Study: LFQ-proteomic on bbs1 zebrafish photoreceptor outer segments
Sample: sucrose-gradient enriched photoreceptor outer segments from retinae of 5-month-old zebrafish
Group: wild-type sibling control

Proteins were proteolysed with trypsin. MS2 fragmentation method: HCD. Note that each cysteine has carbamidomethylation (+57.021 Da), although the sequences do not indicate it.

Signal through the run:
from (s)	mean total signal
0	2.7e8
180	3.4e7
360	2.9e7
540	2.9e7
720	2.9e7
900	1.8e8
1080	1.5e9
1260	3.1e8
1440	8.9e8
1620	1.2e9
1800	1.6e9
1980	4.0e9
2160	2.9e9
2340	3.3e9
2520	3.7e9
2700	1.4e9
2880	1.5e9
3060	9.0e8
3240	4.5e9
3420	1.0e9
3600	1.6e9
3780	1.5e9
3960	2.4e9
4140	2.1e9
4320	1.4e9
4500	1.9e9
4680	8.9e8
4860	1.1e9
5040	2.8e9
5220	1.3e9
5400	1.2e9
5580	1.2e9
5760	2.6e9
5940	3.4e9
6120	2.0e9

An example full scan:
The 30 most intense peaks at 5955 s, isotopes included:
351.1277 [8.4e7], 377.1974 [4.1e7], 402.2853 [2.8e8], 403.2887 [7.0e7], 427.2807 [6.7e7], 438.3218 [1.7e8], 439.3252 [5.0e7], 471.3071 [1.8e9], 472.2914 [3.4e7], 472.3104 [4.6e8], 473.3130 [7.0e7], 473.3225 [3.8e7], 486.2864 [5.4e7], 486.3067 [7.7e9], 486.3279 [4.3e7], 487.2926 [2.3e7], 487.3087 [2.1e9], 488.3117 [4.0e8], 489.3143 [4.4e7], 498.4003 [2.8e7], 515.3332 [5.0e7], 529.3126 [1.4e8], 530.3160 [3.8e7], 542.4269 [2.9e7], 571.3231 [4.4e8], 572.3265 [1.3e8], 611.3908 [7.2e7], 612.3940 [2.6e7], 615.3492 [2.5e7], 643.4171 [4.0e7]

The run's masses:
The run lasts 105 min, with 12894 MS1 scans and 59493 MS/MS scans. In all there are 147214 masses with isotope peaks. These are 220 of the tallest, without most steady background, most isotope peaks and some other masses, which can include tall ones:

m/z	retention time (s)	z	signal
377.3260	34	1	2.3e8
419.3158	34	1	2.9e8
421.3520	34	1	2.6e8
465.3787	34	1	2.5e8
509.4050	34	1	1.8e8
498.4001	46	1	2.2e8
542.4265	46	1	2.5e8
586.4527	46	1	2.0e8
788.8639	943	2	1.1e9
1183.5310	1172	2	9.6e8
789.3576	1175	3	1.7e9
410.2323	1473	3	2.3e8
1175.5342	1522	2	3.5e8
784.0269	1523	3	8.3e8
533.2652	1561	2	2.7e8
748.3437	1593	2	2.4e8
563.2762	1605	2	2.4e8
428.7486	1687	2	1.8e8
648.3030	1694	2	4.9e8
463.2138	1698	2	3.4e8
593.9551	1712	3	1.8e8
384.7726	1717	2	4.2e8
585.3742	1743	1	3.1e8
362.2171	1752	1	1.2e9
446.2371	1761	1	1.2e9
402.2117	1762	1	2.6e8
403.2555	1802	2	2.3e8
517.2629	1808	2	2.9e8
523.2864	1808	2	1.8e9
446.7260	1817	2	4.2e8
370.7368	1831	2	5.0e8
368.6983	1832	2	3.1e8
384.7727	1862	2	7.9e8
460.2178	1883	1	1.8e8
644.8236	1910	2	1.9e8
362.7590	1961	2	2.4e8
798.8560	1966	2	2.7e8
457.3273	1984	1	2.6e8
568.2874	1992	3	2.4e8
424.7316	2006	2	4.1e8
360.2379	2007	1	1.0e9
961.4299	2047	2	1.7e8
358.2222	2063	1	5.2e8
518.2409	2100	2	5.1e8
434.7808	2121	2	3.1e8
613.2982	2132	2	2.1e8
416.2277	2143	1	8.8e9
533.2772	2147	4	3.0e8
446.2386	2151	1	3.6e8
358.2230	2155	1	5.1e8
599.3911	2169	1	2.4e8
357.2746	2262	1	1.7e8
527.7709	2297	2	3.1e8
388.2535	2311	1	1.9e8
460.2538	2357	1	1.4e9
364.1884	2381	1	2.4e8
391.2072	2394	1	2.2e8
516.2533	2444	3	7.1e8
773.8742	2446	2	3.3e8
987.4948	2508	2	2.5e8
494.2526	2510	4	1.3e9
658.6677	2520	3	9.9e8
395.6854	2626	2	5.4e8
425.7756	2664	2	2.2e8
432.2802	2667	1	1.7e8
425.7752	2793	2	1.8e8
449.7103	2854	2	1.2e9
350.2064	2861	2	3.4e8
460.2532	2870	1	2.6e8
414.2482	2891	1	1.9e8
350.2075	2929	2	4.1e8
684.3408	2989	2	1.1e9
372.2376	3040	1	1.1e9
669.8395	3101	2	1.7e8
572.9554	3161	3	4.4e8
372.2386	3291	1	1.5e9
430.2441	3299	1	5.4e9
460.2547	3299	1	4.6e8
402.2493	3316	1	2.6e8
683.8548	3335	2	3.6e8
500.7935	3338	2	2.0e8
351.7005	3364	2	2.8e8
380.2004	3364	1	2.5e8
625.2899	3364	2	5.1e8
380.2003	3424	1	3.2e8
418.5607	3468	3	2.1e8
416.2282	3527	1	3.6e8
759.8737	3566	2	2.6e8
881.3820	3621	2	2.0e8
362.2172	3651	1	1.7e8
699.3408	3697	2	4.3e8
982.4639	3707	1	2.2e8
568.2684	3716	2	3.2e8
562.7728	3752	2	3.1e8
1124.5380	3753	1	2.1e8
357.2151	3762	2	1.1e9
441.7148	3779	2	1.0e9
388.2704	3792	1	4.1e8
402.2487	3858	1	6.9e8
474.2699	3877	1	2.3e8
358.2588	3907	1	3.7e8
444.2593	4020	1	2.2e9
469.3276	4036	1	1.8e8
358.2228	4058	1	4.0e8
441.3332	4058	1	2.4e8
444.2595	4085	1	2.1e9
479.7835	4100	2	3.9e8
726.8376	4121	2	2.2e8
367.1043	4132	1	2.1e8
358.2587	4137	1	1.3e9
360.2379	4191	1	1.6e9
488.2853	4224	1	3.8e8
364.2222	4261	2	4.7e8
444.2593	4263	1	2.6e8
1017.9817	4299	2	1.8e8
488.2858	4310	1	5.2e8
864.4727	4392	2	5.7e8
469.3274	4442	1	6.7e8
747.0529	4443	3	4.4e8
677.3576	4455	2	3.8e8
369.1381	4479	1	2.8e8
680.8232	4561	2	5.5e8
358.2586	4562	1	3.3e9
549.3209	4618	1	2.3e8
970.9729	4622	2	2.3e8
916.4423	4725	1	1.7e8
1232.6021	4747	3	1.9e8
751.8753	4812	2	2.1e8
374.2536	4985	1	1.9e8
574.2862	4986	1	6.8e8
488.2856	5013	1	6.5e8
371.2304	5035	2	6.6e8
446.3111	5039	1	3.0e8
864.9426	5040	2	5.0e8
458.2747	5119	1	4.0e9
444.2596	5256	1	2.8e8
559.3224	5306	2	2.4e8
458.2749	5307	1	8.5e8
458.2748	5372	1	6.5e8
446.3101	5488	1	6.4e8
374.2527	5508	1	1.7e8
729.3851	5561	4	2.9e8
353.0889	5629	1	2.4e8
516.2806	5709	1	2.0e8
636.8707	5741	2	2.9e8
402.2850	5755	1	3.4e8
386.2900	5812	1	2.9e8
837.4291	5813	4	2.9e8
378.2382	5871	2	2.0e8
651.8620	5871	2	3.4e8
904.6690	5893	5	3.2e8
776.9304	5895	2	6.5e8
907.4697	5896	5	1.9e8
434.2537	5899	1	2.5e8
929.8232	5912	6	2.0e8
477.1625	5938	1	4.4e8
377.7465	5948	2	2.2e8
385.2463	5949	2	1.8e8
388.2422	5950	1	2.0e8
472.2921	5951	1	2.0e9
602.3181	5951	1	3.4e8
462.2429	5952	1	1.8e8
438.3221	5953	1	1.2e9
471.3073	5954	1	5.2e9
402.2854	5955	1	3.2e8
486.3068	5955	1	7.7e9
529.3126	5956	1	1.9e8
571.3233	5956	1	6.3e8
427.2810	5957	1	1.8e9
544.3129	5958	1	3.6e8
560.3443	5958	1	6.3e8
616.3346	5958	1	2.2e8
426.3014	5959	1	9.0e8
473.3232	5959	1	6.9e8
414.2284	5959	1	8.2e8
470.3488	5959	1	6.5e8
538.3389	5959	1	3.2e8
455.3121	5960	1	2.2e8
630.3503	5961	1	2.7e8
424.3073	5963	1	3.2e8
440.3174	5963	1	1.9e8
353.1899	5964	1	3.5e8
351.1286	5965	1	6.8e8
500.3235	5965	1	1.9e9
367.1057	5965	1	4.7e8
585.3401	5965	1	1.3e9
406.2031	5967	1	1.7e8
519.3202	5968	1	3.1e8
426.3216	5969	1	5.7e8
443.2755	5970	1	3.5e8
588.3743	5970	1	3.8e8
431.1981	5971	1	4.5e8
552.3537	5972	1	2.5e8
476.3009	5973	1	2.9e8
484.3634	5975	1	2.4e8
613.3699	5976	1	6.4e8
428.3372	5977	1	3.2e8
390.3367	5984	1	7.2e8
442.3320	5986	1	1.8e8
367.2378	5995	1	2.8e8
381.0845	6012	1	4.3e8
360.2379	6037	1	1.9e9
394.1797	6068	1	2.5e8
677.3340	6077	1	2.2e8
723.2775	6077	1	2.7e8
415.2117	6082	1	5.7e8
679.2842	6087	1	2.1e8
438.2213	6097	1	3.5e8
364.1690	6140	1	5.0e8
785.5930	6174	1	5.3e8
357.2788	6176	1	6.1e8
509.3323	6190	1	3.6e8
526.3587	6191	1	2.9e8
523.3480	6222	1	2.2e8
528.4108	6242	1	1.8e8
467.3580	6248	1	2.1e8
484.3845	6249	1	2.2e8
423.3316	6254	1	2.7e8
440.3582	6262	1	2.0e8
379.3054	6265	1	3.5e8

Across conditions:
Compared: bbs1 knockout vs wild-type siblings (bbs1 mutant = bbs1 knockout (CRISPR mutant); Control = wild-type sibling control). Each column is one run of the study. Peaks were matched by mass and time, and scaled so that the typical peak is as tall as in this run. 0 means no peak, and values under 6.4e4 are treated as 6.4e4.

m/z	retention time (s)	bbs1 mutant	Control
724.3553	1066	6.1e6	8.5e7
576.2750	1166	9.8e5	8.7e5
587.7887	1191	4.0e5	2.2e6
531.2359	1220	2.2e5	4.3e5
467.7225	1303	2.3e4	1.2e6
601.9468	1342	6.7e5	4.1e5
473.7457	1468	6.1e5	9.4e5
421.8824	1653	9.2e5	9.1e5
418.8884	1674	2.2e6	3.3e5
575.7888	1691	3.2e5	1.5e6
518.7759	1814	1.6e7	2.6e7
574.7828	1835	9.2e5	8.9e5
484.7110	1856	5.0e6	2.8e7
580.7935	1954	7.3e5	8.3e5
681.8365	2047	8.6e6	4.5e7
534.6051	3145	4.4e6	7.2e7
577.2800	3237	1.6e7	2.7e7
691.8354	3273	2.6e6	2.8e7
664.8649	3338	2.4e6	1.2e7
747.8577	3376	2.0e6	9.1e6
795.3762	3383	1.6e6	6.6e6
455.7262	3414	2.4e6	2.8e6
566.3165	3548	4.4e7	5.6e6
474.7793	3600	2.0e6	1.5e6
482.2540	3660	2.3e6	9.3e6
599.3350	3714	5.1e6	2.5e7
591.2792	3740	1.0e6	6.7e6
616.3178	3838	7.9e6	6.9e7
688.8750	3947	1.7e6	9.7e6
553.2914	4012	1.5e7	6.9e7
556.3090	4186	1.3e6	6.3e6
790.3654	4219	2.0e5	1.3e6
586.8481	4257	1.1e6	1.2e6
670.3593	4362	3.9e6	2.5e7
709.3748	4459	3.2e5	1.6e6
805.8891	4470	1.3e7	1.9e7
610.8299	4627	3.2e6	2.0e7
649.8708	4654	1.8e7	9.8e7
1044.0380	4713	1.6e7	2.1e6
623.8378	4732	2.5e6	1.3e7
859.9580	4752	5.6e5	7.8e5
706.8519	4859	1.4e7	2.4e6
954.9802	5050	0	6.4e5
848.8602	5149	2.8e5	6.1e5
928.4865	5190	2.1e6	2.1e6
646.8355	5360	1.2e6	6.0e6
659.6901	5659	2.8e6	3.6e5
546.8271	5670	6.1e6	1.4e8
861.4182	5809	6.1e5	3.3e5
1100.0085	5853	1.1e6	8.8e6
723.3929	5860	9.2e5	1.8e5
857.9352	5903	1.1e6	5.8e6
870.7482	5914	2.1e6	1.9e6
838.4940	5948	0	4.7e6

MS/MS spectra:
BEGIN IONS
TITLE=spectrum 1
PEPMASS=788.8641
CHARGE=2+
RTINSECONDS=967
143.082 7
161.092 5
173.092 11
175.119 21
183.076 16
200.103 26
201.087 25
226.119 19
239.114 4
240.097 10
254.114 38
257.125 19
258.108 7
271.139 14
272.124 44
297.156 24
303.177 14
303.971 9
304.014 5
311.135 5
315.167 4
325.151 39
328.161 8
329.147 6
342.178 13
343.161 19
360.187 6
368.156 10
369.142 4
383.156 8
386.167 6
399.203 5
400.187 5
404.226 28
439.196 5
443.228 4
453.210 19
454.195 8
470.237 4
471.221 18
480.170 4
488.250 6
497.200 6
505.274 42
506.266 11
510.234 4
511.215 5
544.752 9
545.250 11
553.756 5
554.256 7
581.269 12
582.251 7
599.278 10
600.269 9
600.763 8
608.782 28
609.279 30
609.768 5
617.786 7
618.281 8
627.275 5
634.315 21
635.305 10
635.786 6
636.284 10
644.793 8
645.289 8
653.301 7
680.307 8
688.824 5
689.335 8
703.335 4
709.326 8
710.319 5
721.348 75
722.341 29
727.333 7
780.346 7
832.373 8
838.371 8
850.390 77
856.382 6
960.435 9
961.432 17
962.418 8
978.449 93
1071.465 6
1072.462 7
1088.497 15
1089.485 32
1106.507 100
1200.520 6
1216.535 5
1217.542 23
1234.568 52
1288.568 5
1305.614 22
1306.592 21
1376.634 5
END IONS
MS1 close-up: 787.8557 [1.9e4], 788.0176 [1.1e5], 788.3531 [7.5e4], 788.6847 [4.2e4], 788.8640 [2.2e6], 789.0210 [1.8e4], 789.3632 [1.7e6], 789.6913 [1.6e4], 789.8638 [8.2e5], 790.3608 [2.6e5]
Marked peaks:
175.119: y1
303.177: y2
404.226: y3
505.274: y4
634.315: y5
721.348: y6
850.390: y7
978.449: y8
1106.507: y9
553.756: y9++
1234.568: y10
617.786: y10++
1305.614: y11
653.301: y11++
1376.634: y12
688.824: y12++
201.087: b2
272.124: b3
343.161: b4
471.221: b5
599.278: b6
727.333: b7
856.382: b8
1072.462: b10
488.250: y4-NH3
703.335: y6-H2O
832.373: y7-H2O
960.435: y8-H2O
961.432: y8-NH3
1088.497: y9-H2O
1089.485: y9-NH3
544.752: y9-H2O++
545.250: y9-NH3++
1217.542: y10-NH3
608.782: y10-H2O++
609.279: y10-NH3++
1288.568: y11-NH3
644.793: y11-NH3++
680.307: y12-NH3++
183.076: b2-H2O
254.114: b3-H2O
325.151: b4-H2O
453.210: b5-H2O
454.195: b5-NH3
581.269: b6-H2O
582.251: b6-NH3
709.326: b7-H2O
838.371: b8-H2O
173.092: a2
315.167: a4
443.228: a5
780.346: precursor-NH3++
143.082: int(AA)
200.103: int(AQ)
240.097: int(QE-H2O)
257.125: int(QQ)
258.108: int(QE)
271.139: int(AAQ)
328.161: int(AQQ)
342.178: int(AAAQ)
368.156: int(QQE-H2O)
386.167: int(QQE)
554.256: y9++ M+1
645.289: y11-NH3++ M+1
Plausible peptides:
1) EAAAQQQESETTQR: very high, 99%
From: Rhodopsin (rho, P35359)

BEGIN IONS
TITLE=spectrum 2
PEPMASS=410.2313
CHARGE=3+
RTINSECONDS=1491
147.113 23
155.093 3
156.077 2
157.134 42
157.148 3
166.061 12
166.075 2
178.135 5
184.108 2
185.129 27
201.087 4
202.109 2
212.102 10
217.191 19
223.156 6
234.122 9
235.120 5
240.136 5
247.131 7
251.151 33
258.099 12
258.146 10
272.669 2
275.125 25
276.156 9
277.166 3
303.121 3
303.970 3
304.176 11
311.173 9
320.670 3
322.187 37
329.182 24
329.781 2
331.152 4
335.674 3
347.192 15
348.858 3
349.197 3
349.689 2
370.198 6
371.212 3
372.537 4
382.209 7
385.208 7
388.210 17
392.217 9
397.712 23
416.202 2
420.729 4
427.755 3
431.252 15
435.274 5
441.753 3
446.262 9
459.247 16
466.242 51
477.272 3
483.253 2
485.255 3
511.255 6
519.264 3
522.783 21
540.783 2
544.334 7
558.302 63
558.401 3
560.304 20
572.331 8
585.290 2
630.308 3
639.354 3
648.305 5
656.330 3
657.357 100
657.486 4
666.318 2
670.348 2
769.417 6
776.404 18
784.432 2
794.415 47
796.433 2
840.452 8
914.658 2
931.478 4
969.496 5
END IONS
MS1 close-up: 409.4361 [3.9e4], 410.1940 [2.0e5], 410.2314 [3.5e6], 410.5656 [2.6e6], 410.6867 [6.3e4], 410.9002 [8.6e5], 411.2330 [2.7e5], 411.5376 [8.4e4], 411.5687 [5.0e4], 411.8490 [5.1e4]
Marked peaks:
147.113: y1
276.156: y2
347.192: y3
446.262: y4
560.304: y5
657.357: y6
329.182: y6++
794.415: y7
397.712: y7++
931.478: y8
466.242: y8++
522.783: y9++
348.858: y9+++
558.302: y10++
372.537: y10+++
185.129: b2
435.274: b4
572.331: b5
392.217: b7++
441.753: b8++
477.272: b9++
258.146: y2-H2O
320.670: y6-NH3++
776.404: y7-H2O
157.134: a2
544.334: a5
184.108: int(PN-CO)
201.087: int(AE)
212.102: int(PN)
223.156: int(IH-CO)
235.120: int(HP)
247.131: int(HH-CO)
251.151: int(IH)
275.125: int(HH)
311.173: int(PNV)
322.187: int(AIH)
382.209: int(PNVA)
388.210: int(IHH)
459.247: int(AIHH)
511.255: int(PNVAE)
Plausible peptides:
1) IAIHHPNVAEK: very high, 99%
From: Protease 1 (P15636, Achromobacter lyticus), a common contaminant

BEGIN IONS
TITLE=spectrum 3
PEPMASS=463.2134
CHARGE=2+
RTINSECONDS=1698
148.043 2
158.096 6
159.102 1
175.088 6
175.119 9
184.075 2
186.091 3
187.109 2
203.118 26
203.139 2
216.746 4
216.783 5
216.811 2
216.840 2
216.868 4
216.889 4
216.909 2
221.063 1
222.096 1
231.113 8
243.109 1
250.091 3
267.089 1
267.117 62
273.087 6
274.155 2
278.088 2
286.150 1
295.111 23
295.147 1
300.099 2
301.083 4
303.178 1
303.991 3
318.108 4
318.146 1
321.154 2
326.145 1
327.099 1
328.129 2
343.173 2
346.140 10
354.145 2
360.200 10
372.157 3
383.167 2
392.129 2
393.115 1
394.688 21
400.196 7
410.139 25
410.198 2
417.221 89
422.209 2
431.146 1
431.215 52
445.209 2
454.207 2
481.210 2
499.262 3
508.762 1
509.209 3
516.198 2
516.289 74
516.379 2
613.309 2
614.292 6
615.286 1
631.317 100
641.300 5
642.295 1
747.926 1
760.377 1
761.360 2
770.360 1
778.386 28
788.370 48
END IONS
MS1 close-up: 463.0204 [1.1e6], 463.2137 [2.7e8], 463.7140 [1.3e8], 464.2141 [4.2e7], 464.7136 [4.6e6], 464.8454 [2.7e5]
Marked peaks:
175.119: y1
303.178: y2
360.200: y3
417.221: y4
516.289: y5
631.317: y6
778.386: y7
295.111: b2
410.139: b3
509.209: b4
286.150: y2-NH3
343.173: y3-NH3
400.196: y4-NH3
499.262: y5-NH3
613.309: y6-H2O
614.292: y6-NH3
760.377: y7-H2O
761.360: y7-NH3
231.113: b2-CH4SO
346.140: b3-CH4SO
392.129: b3-H2O
445.209: b4-CH4SO
267.117: a2
481.210: a4
431.215: precursor-CH4SO++
454.207: precursor-H2O++
243.109: int(GGQ)
Plausible peptides:
1) M[Oxidation]FDVGGQR: very high, 99%
From: Guanine nucleotide-binding protein (G protein), alpha transducing activity polypeptide 1 (gnat1, Q90WX6)

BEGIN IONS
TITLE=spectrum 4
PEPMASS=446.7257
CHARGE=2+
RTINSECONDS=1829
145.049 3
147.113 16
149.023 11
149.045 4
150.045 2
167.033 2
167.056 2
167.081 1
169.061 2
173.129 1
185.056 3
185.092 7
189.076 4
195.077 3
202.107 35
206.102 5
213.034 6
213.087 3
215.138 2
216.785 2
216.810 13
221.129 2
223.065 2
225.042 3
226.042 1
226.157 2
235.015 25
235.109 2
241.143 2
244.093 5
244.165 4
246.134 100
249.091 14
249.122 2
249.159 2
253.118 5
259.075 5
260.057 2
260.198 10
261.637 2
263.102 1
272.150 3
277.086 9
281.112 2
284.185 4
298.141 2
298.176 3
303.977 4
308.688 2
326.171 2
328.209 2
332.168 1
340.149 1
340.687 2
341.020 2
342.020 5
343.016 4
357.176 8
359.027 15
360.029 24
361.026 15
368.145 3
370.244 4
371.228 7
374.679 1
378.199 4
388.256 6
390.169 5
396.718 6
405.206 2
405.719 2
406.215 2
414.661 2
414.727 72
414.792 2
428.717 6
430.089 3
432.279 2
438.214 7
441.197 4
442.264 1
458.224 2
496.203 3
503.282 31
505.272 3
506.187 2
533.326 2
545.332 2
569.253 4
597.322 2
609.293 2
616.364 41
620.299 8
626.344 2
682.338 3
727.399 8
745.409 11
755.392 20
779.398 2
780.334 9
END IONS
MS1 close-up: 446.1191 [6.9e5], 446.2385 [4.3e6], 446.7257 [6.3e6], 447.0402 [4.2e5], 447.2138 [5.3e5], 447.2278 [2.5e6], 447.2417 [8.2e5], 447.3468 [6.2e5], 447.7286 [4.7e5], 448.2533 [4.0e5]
Marked peaks:
147.113: y1
260.198: y2
388.256: y3
503.282: y4
616.364: y5
308.688: y5++
745.409: y6
277.086: b2
390.169: b3
370.244: y3-H2O
371.228: y3-NH3
727.399: y6-H2O
213.087: b2-CH4SO
259.075: b2-H2O
326.171: b3-CH4SO
441.197: b4-CH4SO
569.253: b5-CH4SO
682.338: b6-CH4SO
249.091: a2
414.727: precursor-CH4SO++
438.214: precursor-NH3++
357.176: int(LDQ)
Plausible peptides:
1) M[Oxidation]ELDQLK: very high, 99%
From: Guanine nucleotide-binding protein subunit gamma (gngt2b, E7F1F5)

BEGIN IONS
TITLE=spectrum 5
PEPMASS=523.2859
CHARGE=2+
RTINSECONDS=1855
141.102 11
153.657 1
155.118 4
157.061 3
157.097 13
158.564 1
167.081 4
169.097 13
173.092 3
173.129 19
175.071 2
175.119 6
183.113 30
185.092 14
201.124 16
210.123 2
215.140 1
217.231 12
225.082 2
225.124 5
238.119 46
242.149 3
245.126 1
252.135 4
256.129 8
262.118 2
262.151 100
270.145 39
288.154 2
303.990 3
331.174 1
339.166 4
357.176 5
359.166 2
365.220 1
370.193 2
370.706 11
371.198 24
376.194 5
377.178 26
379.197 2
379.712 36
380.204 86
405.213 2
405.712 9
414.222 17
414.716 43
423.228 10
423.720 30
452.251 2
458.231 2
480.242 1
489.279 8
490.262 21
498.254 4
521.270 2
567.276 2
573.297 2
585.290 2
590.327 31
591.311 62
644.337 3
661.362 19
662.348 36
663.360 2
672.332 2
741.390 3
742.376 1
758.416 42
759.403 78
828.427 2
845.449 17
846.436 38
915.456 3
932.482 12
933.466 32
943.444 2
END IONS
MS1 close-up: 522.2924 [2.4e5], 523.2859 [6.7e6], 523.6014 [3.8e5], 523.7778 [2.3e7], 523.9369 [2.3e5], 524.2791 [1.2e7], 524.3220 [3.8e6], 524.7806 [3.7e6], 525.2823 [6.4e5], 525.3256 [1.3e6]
Marked peaks:
175.119: y1
262.151: y2
376.194: y3
489.279: y4
590.327: y5
661.362: y6
758.416: y7
379.712: y7++
845.449: y8
423.228: y8++
932.482: y9
201.124: b2
288.154: b3
245.126: y2-NH3
359.166: y3-NH3
573.297: y5-NH3
644.337: y6-NH3
741.390: y7-NH3
370.706: y7-H2O++
371.198: y7-NH3++
828.427: y8-NH3
414.222: y8-H2O++
414.716: y8-NH3++
915.456: y9-NH3
458.231: y9-NH3++
183.113: b2-H2O
270.145: b3-H2O
173.129: a2
141.102: int(PA-CO)
157.061: int(SS-H2O)
157.097: int(SP-CO)
167.081: int(SP-H2O)
169.097: int(PA)
173.092: int(AT)
175.071: int(SS)
185.092: int(SP)
215.140: int(TL)
238.119: int(SPA-H2O)
256.129: int(SPA)
357.176: int(SPAT)
Plausible peptides:
1) LSSPATLNSR: very high, 99%
From: Trypsin (P00761, Sus scrofa), a common contaminant

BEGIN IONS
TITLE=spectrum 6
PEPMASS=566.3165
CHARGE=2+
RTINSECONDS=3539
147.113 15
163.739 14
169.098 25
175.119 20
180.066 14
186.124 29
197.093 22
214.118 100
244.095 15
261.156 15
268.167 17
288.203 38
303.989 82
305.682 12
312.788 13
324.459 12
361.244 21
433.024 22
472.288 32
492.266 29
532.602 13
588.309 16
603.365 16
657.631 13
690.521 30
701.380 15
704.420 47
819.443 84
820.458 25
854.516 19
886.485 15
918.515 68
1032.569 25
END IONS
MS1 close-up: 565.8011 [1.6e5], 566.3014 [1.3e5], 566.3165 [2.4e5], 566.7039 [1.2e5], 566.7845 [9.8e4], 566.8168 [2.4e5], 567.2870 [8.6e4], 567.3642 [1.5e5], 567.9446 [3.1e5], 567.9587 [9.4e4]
Marked peaks:
147.113: y1
361.244: y3
603.365: y5
704.420: y6
819.443: y7
918.515: y8
214.118: b2
197.093: b2-NH3
186.124: a2
Plausible peptides:
1) VNVDTLETLK: very high, 99%
From: Retinoid isomerohydrolase (rpe65a, Q6PBW5)

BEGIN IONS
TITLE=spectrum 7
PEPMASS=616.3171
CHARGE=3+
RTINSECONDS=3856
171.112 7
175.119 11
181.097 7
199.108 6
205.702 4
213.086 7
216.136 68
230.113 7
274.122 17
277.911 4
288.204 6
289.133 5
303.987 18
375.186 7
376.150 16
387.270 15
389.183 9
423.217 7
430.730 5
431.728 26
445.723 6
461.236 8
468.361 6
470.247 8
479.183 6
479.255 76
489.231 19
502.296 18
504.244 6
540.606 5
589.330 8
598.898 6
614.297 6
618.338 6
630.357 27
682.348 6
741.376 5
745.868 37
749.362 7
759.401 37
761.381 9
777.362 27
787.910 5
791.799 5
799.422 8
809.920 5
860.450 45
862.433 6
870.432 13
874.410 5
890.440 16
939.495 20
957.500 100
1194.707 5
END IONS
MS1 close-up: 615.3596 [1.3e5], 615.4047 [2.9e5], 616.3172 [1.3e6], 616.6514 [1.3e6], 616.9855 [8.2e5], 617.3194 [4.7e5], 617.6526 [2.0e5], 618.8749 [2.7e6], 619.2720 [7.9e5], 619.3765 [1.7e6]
Marked peaks:
175.119: y1
288.204: y2
387.270: y3
502.296: y4
630.357: y5
759.401: y6
860.450: y7
430.730: y7++
957.500: y8
479.255: y8++
274.122: b2
614.297: b5
777.362: b6
389.183: b6++
890.440: b7
445.723: b7++
939.495: y8-H2O
470.247: y8-H2O++
749.362: a6
171.112: int(PT-CO)
181.097: int(PT-H2O)
199.108: int(PT)
213.086: int(PD)
289.133: int(CK)
376.150: int(PDY)
489.231: int(PDYL)
504.244: int(KPDY)
Plausible peptides:
1) ICKPDYLPTEQDVLR: very high, 99%
From: Guanine nucleotide-binding protein G(T) subunit alpha-2 isoform X1 (gnat2, A0AC58G638)

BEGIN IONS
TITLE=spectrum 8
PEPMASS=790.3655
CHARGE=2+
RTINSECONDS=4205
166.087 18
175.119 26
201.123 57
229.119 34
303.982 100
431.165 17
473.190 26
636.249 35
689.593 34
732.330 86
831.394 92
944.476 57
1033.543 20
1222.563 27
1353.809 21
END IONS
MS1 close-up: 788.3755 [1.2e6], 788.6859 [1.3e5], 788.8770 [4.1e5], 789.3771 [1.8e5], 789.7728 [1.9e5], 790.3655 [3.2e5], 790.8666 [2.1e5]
Marked peaks:
175.119: y1
732.330: y6
831.394: y7
944.476: y8
1222.563: y10
229.119: b2
473.190: b4
636.249: b5
201.123: a2
Plausible peptides:
1) DIEDYIVAQENDR: very high, 99%
From: G protein-coupled receptor kinase (grk1b, Q49HN0)

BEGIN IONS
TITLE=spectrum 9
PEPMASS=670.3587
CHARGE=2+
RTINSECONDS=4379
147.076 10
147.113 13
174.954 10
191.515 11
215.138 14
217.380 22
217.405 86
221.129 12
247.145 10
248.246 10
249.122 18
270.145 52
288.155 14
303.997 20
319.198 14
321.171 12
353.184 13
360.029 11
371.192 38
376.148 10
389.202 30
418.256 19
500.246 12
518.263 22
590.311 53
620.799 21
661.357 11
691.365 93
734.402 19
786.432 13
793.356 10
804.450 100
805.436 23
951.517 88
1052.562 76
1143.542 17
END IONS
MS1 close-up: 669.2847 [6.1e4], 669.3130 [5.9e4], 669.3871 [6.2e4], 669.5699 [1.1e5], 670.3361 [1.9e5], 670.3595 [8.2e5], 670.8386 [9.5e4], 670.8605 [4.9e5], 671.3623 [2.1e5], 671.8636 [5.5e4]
Marked peaks:
147.113: y1
319.198: y3
590.311: y6
691.365: y7
804.450: y8
951.517: y9
1052.562: y10
288.155: b3
389.202: b4
786.432: y8-H2O
270.145: b3-H2O
371.192: b4-H2O
518.263: b5-H2O
147.076: a2
661.357: precursor-H2O++
215.138: int(LT)
221.129: int(TF-CO)
249.122: int(TF)
Plausible peptides:
1) SSLTFLTGDVATK: very high, 99%
From: Rhodopsin kinase grk7a (grk7a, Q49HM9)

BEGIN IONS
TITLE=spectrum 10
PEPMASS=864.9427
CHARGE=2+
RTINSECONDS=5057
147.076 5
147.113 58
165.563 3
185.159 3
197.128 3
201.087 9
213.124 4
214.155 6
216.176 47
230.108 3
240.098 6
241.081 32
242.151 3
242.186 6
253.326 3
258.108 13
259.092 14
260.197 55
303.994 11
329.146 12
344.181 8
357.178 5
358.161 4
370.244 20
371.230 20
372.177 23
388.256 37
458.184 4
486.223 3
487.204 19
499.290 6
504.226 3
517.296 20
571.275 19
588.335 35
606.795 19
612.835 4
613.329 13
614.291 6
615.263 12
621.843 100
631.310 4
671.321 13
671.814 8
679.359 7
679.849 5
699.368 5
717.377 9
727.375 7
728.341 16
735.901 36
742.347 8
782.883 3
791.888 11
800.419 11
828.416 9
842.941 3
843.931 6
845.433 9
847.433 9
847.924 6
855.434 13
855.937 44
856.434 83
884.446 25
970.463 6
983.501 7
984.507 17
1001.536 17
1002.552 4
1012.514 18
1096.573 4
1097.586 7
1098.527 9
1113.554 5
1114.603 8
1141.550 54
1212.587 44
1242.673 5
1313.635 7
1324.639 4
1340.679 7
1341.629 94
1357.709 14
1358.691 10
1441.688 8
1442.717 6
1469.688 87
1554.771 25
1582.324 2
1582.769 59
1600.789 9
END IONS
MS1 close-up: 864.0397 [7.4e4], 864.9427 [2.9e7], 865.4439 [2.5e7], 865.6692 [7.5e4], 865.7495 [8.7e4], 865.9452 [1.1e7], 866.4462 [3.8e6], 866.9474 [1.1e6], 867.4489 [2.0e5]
Marked peaks:
147.113: y1
260.197: y2
388.256: y3
517.296: y4
588.335: y5
717.377: y6
845.433: y7
1001.536: y8
1242.673: y10
621.843: y10++
1357.709: y11
679.359: y11++
735.901: y12++
800.419: y13++
259.092: b2
372.177: b3
487.204: b4
615.263: b5
728.341: b6
884.446: b7
1012.514: b8
1141.550: b9
571.275: b9++
1212.587: b10
606.795: b10++
1341.629: b11
671.321: b11++
1469.688: b12
1582.769: b13
791.888: b13++
242.186: y2-H2O
370.244: y3-H2O
371.230: y3-NH3
499.290: y4-H2O
699.368: y6-H2O
828.416: y7-NH3
984.507: y8-NH3
1097.586: y9-NH3
612.835: y10-H2O++
613.329: y10-NH3++
1340.679: y11-NH3
241.081: b2-H2O
782.883: b13-H2O++
344.181: a3
1113.554: a9
1313.635: a11
1441.688: a12
1554.771: a13
855.937: precursor-H2O++
856.434: precursor-NH3++
201.087: int(EA)
214.155: int(QL-CO)
240.098: int(QE-H2O)
242.151: int(QL)
258.108: int(QE)
329.146: int(QEA)
357.178: int(LDQ)
358.161: int(ELD)
458.184: int(QEAE)
486.223: int(ELDQ)
Plausible peptides:
1) [Acetyl]-SELDQLRQEAEQLK: very high, 99%
From: Guanine nucleotide-binding protein G(I)/G(S)/G(T) subunit beta-1 (gnb1, Q6PH57)

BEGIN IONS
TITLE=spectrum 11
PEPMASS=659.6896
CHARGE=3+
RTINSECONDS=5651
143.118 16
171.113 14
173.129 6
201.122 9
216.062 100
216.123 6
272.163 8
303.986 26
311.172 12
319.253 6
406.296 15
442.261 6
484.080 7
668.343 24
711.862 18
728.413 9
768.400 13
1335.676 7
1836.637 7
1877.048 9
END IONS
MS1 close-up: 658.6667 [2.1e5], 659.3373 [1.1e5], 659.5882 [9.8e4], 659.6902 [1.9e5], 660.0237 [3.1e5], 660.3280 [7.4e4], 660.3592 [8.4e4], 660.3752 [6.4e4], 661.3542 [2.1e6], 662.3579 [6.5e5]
Marked peaks:
1335.676: y11
668.343: y11++
711.862: y12++
768.400: y13++
171.113: b2
272.163: b3
442.261: b5
311.172: b4-H2O
143.118: a2
Plausible peptides:
1) GLTGLLSPVNFLDHTQHK: high, 90%
From: Receptor for retinol uptake stra6 (stra6, F1RAX4)

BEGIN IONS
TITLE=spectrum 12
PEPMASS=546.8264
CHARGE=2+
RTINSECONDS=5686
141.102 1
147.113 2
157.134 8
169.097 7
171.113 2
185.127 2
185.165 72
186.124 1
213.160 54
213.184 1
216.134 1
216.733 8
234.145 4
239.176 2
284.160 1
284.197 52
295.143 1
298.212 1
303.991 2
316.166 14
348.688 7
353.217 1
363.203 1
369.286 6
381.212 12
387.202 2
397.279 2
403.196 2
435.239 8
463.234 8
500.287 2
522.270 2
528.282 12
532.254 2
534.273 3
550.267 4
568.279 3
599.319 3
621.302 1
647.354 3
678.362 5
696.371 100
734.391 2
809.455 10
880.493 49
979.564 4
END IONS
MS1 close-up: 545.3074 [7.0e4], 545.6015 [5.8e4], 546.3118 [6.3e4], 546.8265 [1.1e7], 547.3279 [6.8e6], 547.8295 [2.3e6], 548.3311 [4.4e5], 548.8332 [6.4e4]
Marked peaks:
147.113: y1
234.145: y2
381.212: y3
528.282: y4
599.319: y5
696.371: y6
348.688: y6++
809.455: y7
880.493: y8
979.564: y9
213.160: b2
284.197: b3
397.279: b4
216.134: y2-H2O
363.203: y3-H2O
678.362: y6-H2O
185.165: a2
369.286: a4
141.102: int(PA-CO)
157.134: int(AI-CO)
169.097: int(PA)
171.113: int(VA)
185.127: int(AI)
295.143: int(FF)
316.166: int(PAF)
353.217: int(AIPA)
463.234: int(PAFF)
550.267: int(PAFFS)
Plausible peptides:
1) LVAIPAFFSK: very high, 99%
From: Opsin-1, short-wave-sensitive 1 (opn1sw1, Q9W6A9)

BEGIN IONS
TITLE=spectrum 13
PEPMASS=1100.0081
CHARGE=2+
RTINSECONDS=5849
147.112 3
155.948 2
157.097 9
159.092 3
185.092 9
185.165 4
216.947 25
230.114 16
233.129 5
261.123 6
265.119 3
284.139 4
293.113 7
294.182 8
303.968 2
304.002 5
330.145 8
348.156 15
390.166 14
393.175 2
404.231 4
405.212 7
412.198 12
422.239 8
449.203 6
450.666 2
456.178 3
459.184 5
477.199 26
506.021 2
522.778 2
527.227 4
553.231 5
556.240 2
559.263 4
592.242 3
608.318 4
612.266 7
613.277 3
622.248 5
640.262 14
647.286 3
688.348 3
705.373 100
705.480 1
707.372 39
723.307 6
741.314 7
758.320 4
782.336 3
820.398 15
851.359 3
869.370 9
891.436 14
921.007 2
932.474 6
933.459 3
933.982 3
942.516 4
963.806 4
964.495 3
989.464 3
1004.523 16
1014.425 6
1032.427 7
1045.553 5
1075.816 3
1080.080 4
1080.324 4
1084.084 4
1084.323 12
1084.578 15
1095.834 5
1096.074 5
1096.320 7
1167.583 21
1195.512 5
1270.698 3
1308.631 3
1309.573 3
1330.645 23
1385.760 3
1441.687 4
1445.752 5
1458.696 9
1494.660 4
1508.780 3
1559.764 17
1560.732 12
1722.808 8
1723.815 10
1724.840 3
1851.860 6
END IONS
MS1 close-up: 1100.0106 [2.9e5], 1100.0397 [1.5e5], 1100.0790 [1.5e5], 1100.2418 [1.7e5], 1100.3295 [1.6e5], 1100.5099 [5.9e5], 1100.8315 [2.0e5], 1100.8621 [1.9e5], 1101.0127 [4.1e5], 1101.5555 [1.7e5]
Marked peaks:
147.112: y1
294.182: y2
422.239: y3
608.318: y4
705.373: y5
820.398: y6
891.436: y7
1004.523: y8
1167.583: y9
1330.645: y10
1458.696: y11
1559.764: y12
1722.808: y13
1851.860: y14
185.092: b2
348.156: b3
477.199: b4
640.262: b5
741.314: b6
869.370: b7
1032.427: b8
1494.660: b12
404.231: y3-H2O
405.212: y3-NH3
688.348: y5-NH3
1441.687: y11-NH3
330.145: b3-H2O
459.184: b4-H2O
622.248: b5-H2O
723.307: b6-H2O
851.359: b7-H2O
1014.425: b8-H2O
157.097: a2
449.203: a4
612.266: a5
230.114: int(TQ)
233.129: int(PY-CO)
261.123: int(PY)
265.119: int(YT)
284.139: int(PW)
293.113: int(YE)
390.166: int(PYE)
393.175: int(YTQ)
412.198: int(PWQ)
456.178: int(YEY)
527.227: int(DPWQ)
553.231: int(PYEY)
556.240: int(YTQY)
559.263: int(PWQF)
782.336: int(PYEYTQ)
159.092: W immonium
1723.815: y13 M+1
Plausible peptides:
1) SPYEYTQYYLADPWQFK: very high, 99%
From: Green-sensitive opsin-2 (opn1mw2, Q8AYM8)

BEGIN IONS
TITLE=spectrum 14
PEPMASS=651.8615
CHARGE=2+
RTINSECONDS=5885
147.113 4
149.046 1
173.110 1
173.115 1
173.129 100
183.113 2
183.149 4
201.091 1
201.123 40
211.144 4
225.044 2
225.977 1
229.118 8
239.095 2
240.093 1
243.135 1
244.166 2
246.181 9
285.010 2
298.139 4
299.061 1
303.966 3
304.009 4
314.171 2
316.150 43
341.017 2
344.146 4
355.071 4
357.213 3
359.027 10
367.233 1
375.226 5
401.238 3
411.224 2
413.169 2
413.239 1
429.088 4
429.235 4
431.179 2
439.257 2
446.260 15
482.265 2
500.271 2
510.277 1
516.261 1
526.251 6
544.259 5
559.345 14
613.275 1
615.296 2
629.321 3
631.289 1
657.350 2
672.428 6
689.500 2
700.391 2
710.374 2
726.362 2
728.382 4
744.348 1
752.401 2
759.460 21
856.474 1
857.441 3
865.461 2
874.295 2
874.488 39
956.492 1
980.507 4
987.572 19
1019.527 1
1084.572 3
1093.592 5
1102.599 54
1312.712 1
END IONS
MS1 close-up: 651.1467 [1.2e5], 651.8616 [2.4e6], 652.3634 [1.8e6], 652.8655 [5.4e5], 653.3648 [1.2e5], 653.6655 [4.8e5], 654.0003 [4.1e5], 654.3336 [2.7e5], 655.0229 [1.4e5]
Marked peaks:
147.113: y1
246.181: y2
375.226: y3
446.260: y4
559.345: y5
672.428: y6
759.460: y7
874.488: y8
987.572: y9
1102.599: y10
201.123: b2
316.150: b3
429.235: b4
544.259: b5
631.289: b6
357.213: y3-H2O
856.474: y8-H2O
183.113: b2-H2O
298.139: b3-H2O
411.224: b4-H2O
526.251: b5-H2O
726.362: b7-H2O
173.129: a2
401.238: a4
229.118: int(LD)
314.171: int(IAE)
344.146: int(DLD)
413.239: int(IAEV)
431.179: int(DLDS)
Plausible peptides:
1) SLDLDSIIAEVK: very high, 99%
From: Keratin, type II cytoskeletal 1 (KRT1, P04264, Homo sapiens) (or a close relative), a common contaminant

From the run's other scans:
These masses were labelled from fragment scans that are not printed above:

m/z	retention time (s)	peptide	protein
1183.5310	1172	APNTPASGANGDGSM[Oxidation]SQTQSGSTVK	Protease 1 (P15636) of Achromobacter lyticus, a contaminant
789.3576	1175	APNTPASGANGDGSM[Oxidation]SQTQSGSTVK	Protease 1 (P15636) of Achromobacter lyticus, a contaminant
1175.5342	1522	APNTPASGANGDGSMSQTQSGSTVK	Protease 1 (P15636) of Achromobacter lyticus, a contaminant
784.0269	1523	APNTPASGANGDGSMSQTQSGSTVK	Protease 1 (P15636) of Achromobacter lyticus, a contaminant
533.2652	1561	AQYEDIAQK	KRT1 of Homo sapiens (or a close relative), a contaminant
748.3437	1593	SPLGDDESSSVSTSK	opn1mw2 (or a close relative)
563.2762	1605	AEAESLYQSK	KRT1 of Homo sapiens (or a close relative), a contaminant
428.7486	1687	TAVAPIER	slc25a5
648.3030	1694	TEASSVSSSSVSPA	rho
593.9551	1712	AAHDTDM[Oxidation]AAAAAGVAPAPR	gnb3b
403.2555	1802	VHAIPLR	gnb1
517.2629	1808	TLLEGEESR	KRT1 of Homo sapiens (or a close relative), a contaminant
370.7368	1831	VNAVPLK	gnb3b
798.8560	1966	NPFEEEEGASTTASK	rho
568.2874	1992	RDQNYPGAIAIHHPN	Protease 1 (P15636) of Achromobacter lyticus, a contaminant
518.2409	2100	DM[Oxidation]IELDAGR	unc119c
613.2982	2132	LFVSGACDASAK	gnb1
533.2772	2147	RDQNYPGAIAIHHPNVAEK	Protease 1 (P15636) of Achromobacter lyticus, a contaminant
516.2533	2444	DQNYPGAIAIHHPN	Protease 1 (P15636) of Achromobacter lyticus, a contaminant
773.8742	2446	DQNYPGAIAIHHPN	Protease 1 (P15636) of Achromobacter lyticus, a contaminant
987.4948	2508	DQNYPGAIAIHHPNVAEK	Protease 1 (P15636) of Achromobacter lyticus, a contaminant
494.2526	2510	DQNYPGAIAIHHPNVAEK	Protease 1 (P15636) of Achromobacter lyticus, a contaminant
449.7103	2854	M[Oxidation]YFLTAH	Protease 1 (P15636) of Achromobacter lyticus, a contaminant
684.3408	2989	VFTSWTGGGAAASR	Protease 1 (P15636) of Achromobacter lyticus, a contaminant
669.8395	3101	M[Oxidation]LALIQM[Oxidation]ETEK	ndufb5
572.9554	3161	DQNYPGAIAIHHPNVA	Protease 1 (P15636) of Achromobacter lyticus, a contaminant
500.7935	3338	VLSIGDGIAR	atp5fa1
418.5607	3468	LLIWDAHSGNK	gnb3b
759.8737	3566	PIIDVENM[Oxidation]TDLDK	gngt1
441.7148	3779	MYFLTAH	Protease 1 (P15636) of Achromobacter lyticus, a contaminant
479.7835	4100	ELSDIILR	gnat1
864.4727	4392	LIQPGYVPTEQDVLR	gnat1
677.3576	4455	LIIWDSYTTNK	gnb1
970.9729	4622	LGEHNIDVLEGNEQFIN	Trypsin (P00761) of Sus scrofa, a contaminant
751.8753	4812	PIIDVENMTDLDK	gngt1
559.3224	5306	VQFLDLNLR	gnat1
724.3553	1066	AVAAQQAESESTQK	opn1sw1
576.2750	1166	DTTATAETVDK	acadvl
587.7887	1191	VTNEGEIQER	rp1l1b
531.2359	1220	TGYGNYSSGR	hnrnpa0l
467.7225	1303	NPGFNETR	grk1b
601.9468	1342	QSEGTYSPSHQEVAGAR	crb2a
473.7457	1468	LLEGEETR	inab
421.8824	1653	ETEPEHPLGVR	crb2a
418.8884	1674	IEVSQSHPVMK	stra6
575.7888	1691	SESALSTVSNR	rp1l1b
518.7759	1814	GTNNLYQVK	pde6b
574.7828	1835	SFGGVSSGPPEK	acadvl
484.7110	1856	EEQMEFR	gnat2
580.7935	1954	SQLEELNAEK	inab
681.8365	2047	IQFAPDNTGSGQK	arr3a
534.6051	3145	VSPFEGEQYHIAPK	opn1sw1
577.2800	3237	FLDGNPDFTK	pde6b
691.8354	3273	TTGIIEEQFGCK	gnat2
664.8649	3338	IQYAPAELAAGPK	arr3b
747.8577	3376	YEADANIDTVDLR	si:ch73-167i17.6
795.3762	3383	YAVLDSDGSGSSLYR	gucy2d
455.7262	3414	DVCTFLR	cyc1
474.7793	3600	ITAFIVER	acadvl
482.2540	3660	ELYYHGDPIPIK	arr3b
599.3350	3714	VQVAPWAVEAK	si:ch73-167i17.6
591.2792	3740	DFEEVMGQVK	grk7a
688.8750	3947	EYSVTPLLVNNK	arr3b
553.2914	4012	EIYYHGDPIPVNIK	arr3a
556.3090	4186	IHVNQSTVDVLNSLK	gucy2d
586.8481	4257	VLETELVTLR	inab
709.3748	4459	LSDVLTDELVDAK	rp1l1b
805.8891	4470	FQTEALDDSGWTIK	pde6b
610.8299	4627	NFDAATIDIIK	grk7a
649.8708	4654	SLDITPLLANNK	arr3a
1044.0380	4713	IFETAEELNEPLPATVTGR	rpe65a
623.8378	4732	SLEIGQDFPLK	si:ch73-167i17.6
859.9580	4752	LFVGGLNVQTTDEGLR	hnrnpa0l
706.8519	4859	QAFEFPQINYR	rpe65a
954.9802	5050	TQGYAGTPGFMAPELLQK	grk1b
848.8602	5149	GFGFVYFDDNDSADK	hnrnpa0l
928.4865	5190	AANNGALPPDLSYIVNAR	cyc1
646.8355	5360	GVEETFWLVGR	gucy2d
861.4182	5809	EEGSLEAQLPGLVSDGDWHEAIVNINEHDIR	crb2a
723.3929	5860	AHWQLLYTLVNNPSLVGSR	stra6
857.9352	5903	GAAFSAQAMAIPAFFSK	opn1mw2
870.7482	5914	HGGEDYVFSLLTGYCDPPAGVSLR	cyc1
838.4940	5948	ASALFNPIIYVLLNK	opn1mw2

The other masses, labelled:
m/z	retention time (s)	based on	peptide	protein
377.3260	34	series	likely an ethoxylated polymer, one of a series 44.026 Da apart in neutral mass	-
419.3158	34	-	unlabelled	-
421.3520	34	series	likely an ethoxylated polymer, one of a series 44.026 Da apart in neutral mass	-
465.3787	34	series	likely an ethoxylated polymer, one of a series 44.026 Da apart in neutral mass	-
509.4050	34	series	likely an ethoxylated polymer, one of a series 44.026 Da apart in neutral mass	-
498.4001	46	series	likely an ethoxylated polymer, one of a series 44.026 Da apart in neutral mass	-
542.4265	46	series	likely an ethoxylated polymer, one of a series 44.026 Da apart in neutral mass	-
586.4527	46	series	likely an ethoxylated polymer, one of a series 44.026 Da apart in neutral mass	-
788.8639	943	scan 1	EAAAQQQESETTQR	rho
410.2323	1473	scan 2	IAIHHPNVAEK	Protease 1 (P15636) of Achromobacter lyticus, a contaminant
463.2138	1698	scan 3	M[Oxidation]FDVGGQR	gnat1
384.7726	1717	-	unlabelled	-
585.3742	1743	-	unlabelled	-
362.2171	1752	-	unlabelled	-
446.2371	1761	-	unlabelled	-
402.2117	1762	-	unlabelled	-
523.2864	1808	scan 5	LSSPATLNSR	Trypsin (P00761) of Sus scrofa, a contaminant
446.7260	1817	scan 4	M[Oxidation]ELDQLK	gngt2b
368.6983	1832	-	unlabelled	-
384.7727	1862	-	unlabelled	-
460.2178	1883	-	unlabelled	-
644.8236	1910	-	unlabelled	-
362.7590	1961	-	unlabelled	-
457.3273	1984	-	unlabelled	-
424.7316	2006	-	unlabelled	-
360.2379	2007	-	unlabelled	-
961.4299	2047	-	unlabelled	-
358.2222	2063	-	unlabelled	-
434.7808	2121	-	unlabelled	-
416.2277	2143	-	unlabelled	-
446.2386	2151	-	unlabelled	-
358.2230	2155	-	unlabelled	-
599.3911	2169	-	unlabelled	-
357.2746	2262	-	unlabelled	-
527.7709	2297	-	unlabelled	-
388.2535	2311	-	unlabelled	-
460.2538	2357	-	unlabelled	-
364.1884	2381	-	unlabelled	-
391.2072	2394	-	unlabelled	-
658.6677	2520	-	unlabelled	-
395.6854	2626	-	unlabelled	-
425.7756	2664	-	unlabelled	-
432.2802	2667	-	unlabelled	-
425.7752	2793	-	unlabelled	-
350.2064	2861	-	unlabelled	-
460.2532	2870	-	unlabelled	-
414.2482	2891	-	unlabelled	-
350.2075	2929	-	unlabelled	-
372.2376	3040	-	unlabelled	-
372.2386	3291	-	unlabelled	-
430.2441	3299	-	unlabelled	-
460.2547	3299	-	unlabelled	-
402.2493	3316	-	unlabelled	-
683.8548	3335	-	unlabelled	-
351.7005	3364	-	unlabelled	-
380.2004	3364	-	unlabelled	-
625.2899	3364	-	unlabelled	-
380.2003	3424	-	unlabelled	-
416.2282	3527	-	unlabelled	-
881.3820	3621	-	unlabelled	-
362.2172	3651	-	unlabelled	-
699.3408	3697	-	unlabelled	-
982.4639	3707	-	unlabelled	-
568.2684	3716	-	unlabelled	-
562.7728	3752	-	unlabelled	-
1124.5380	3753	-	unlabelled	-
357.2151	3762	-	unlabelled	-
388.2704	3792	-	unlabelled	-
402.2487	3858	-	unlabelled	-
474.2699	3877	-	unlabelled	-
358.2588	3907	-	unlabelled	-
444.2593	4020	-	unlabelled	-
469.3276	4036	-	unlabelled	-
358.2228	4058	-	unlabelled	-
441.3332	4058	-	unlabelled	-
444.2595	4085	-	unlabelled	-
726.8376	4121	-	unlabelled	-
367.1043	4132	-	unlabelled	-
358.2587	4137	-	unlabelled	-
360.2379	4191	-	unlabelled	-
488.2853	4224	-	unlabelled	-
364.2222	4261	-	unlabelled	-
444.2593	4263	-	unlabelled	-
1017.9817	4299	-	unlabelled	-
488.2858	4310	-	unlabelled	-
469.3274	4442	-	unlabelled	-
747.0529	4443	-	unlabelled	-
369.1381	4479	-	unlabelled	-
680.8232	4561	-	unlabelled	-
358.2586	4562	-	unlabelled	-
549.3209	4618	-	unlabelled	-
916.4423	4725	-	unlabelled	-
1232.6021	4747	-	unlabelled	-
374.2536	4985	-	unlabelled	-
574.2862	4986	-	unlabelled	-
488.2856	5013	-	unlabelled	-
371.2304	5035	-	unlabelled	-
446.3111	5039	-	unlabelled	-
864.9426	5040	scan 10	[Acetyl]-SELDQLRQEAEQLK	gnb1
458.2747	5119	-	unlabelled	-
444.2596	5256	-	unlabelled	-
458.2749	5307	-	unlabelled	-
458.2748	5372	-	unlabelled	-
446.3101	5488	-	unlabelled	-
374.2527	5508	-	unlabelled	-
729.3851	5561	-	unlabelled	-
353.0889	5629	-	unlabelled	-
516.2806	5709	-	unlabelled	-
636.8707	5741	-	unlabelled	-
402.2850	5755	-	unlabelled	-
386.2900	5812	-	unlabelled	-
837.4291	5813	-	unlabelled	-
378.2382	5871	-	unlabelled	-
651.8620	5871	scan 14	SLDLDSIIAEVK	KRT1 of Homo sapiens (or a close relative), a contaminant
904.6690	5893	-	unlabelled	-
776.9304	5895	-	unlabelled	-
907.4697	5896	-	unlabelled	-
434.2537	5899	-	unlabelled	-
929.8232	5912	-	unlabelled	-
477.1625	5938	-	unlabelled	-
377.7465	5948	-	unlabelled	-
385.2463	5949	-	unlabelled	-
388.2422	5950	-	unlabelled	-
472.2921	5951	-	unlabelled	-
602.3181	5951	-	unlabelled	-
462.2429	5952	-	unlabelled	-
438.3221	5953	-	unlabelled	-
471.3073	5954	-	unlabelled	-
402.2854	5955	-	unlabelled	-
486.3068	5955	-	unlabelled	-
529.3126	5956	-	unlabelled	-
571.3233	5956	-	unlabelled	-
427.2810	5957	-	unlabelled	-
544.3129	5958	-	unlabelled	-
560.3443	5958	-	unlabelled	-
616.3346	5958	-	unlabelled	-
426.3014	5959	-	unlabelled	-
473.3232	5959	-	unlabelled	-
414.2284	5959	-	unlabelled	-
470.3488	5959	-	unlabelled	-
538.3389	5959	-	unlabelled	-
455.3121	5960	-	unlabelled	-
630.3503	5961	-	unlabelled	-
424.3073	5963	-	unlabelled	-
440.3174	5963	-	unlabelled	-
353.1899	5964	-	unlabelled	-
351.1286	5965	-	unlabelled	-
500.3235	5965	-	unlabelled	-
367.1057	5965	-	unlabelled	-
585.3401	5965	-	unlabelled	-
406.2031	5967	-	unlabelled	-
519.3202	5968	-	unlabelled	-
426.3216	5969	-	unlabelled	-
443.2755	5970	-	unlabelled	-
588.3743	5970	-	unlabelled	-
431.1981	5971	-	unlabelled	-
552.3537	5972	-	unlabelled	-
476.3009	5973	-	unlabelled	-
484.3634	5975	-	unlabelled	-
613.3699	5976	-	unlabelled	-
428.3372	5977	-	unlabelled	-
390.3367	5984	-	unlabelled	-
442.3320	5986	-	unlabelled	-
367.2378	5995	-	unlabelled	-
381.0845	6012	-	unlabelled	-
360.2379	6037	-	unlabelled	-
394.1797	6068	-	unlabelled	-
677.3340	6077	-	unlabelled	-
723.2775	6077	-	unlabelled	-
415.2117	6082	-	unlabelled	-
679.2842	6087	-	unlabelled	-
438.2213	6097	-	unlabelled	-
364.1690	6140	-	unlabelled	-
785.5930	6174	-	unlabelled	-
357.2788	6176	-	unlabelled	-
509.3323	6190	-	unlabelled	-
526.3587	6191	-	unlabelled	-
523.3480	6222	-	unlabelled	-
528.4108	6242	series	likely an ethoxylated polymer, one of a series 44.026 Da apart in neutral mass	-
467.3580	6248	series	likely an ethoxylated polymer, one of a series 44.026 Da apart in neutral mass	-
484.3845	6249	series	likely an ethoxylated polymer, one of a series 44.026 Da apart in neutral mass	-
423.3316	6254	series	likely an ethoxylated polymer, one of a series 44.026 Da apart in neutral mass	-
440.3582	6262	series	likely an ethoxylated polymer, one of a series 44.026 Da apart in neutral mass	-
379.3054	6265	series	likely an ethoxylated polymer, one of a series 44.026 Da apart in neutral mass	-
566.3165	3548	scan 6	VNVDTLETLK	rpe65a
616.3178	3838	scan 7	ICKPDYLPTEQDVLR	gnat2
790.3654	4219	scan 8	DIEDYIVAQENDR	grk1b
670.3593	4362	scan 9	SSLTFLTGDVATK	grk7a
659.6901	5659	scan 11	GLTGLLSPVNFLDHTQHK	stra6
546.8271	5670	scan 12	LVAIPAFFSK	opn1sw1
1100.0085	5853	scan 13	SPYEYTQYYLADPWQFK	opn1mw2

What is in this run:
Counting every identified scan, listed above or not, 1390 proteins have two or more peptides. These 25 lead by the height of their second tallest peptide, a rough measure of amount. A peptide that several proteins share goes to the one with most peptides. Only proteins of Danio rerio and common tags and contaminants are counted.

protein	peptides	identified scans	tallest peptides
Trypsin (P00761, Sus scrofa), a common contaminant	23	171	2.3e9 1.8e9 2.3e8
Protease 1 (P15636, Achromobacter lyticus), a common contaminant	68	580	1.7e9 1.3e9 1.2e9
Guanine nucleotide-binding protein (G protein), alpha transducing activity polypeptide 1 (gnat1, Q90WX6)	31	211	7.4e8 5.7e8 3.9e8
Guanine nucleotide-binding protein G(I)/G(S)/G(T) subunit beta-1 (gnb1, Q6PH57)	25	85	5.3e8 5.0e8 3.8e8
Rhodopsin (rho, P35359)	11	44	1.1e9 4.9e8 2.7e8
Keratin, type II cytoskeletal 1 (KRT1, P04264, Homo sapiens), a common contaminant	52	131	3.4e8 2.9e8 2.7e8
Guanine nucleotide-binding protein subunit gamma (gngt1, Q6PBN9)	3	79	4.1e8 2.6e8 9.1e6
Guanine nucleotide-binding protein G(I)/G(S)/G(T) subunit beta-3b isoform X1 (gnb3b, A0AC58HXX6)	22	60	5.0e8 2.1e8 1.8e8
Actin, cytoplasmic 1 (actba, Q7ZVI7) (or a close relative)	24	58	2.2e8 1.6e8 7.3e7
ADP/ATP translocase (slc25a5, Q8JHI0)	19	45	1.8e8 1.6e8 8.4e7
ATP synthase subunit alpha (atp5fa1, Q08BA1)	26	98	2.0e8 1.3e8 1.3e8
ATP synthase subunit beta (atp5f1b, A8WGC6)	31	105	1.3e8 1.2e8 1.2e8
Keratin, type I cytoskeletal 10 (KRT10, P13645, Homo sapiens), a common contaminant	32	61	1.6e8 1.2e8 1.1e8
Guanine nucleotide-binding protein G(T) subunit alpha-2 isoform X1 (gnat2, A0AC58G638)	22	61	1.4e8 1.2e8 6.9e7
Creatine kinase S-type, mitochondrial (ckmt2a, A0A0R4IFJ7)	36	131	1.3e8 1.1e8 1.1e8
S-arrestin (saga, Q6NUV2)	31	58	1.1e8 1.1e8 4.0e7
Keratin, type I cytoskeletal 9 (KRT9, P35527, Homo sapiens), a common contaminant	28	74	1.0e8 1.0e8 7.6e7
Histone cluster 1 H2A family member 4 (hist1h2a4, A0AC58IZF0)	10	18	2.1e8 1.0e8 6.4e7
Keratin, type II cytoskeletal 2 epidermal (KRT2, P35908, Homo sapiens), a common contaminant	30	62	1.3e8 9.3e7 7.3e7
Histone H4 (LOC141381029, A0AC58IZ17)	7	17	1.1e8 8.6e7 7.8e7
Opsin-1, short-wave-sensitive 1 (opn1sw1, Q9W6A9)	12	26	1.4e8 8.5e7 7.2e7
creatine kinase (ckbb, Q8AY63)	19	67	8.6e7 7.8e7 6.6e7
Isocitrate dehydrogenase [NADP] (idh2, Q7ZUP6)	32	67	1.2e8 7.4e7 6.9e7
Malate dehydrogenase (mdh2, Q7T334)	14	26	9.3e7 7.0e7 5.1e7
ATP synthase subunit d, mitochondrial (atp5pd, Q6PC77)	8	16	7.6e7 7.0e7 5.7e7

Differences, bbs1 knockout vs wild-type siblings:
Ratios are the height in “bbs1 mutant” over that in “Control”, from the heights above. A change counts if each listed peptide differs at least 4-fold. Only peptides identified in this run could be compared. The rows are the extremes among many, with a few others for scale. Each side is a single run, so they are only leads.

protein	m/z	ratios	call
Retinoid isomerohydrolase (rpe65a, Q6PBW5)	566.3165, 706.8519, 1044.0380	7.9, 5.8, 7.6	more in bbs1 mutant
Receptor for retinol uptake stra6 (stra6, F1RAX4)	659.6901, 418.8884, 723.3929	7.8, 6.7, 5.1	more in bbs1 mutant
Crb2 (crb2a, Q1A5L2)	421.8824, 601.9468, 861.4182	1, 1.6, 1.8	not clearly different
Very long-chain specific acyl-CoA dehydrogenase, mitochondrial (acadvl, A0AB32TU96)	474.7793, 574.7828, 576.2750	1.3, 1, 1.1	not clearly different
Cytochrome c1, heme protein, mitochondrial (cyc1, Q3B7R0)	455.7262, 928.4865, 870.7482	0.86, 1, 1.1	not clearly different
Internexin neuronal intermediate filament protein, alpha b (inab, F1Q8F1)	586.8481, 473.7457, 580.7935	0.92, 0.65, 0.88	not clearly different
Rod cGMP-specific 3',5'-cyclic phosphodiesterase subunit beta isoform X1 (pde6b, A0AC58IAR7)	577.2800, 518.7759, 805.8891	0.59, 0.62, 0.68	not clearly different
Heterogeneous nuclear ribonucleoprotein A0,-like (hnrnpa0l, Q7ZU48)	859.9580, 848.8602, 531.2359	0.72, 0.46, 0.51	not clearly different
Retinal guanylyl cyclase 1 isoform X1 (gucy2d, A0AC58JH69)	795.3762, 556.3090, 646.8355	0.24, 0.21, 0.2	less in bbs1 mutant
Regulator of G-protein signaling 9-binding protein (si:ch73-167i17.6, A0A8M2BH52)	599.3350, 623.8378, 747.8577	0.2, 0.19, 0.22	less in bbs1 mutant
Rp1-like 1b (rp1l1b, E7F542)	587.7887, 709.3748, 575.7888	0.18, 0.2, 0.21	less in bbs1 mutant
Arrestin 3b, retinal (X-arrestin) isoform X1 (arr3b, A0AC58H749)	664.8649, 688.8750, 482.2540	0.2, 0.18, 0.247	less in bbs1 mutant
Arrestin 3a, retinal (X-arrestin) isoform X1 (arr3a, A0AC58GJK7)	649.8708, 553.2914, 681.8365	0.18, 0.22, 0.19	less in bbs1 mutant
Rhodopsin kinase grk7a (grk7a, Q49HM9)	670.3593, 610.8299, 591.2792	0.16, 0.16, 0.15	less in bbs1 mutant
Green-sensitive opsin-2 (opn1mw2, Q8AYM8)	1100.0085, 857.9352, 838.4940	0.12, 0.19, under 0.014	less in bbs1 mutant
Guanine nucleotide-binding protein G(T) subunit alpha-2 isoform X1 (gnat2, A0AC58G638)	616.3178, 691.8354, 484.7110	0.11, 0.093, 0.18	less in bbs1 mutant
G protein-coupled receptor kinase (grk1b, Q49HN0)	790.3654, 467.7225, 954.9802	0.15, under 0.053, under 0.1	less in bbs1 mutant
Opsin-1, short-wave-sensitive 1 (opn1sw1, Q9W6A9)	546.8271, 724.3553, 534.6051	0.044, 0.072, 0.061	less in bbs1 mutant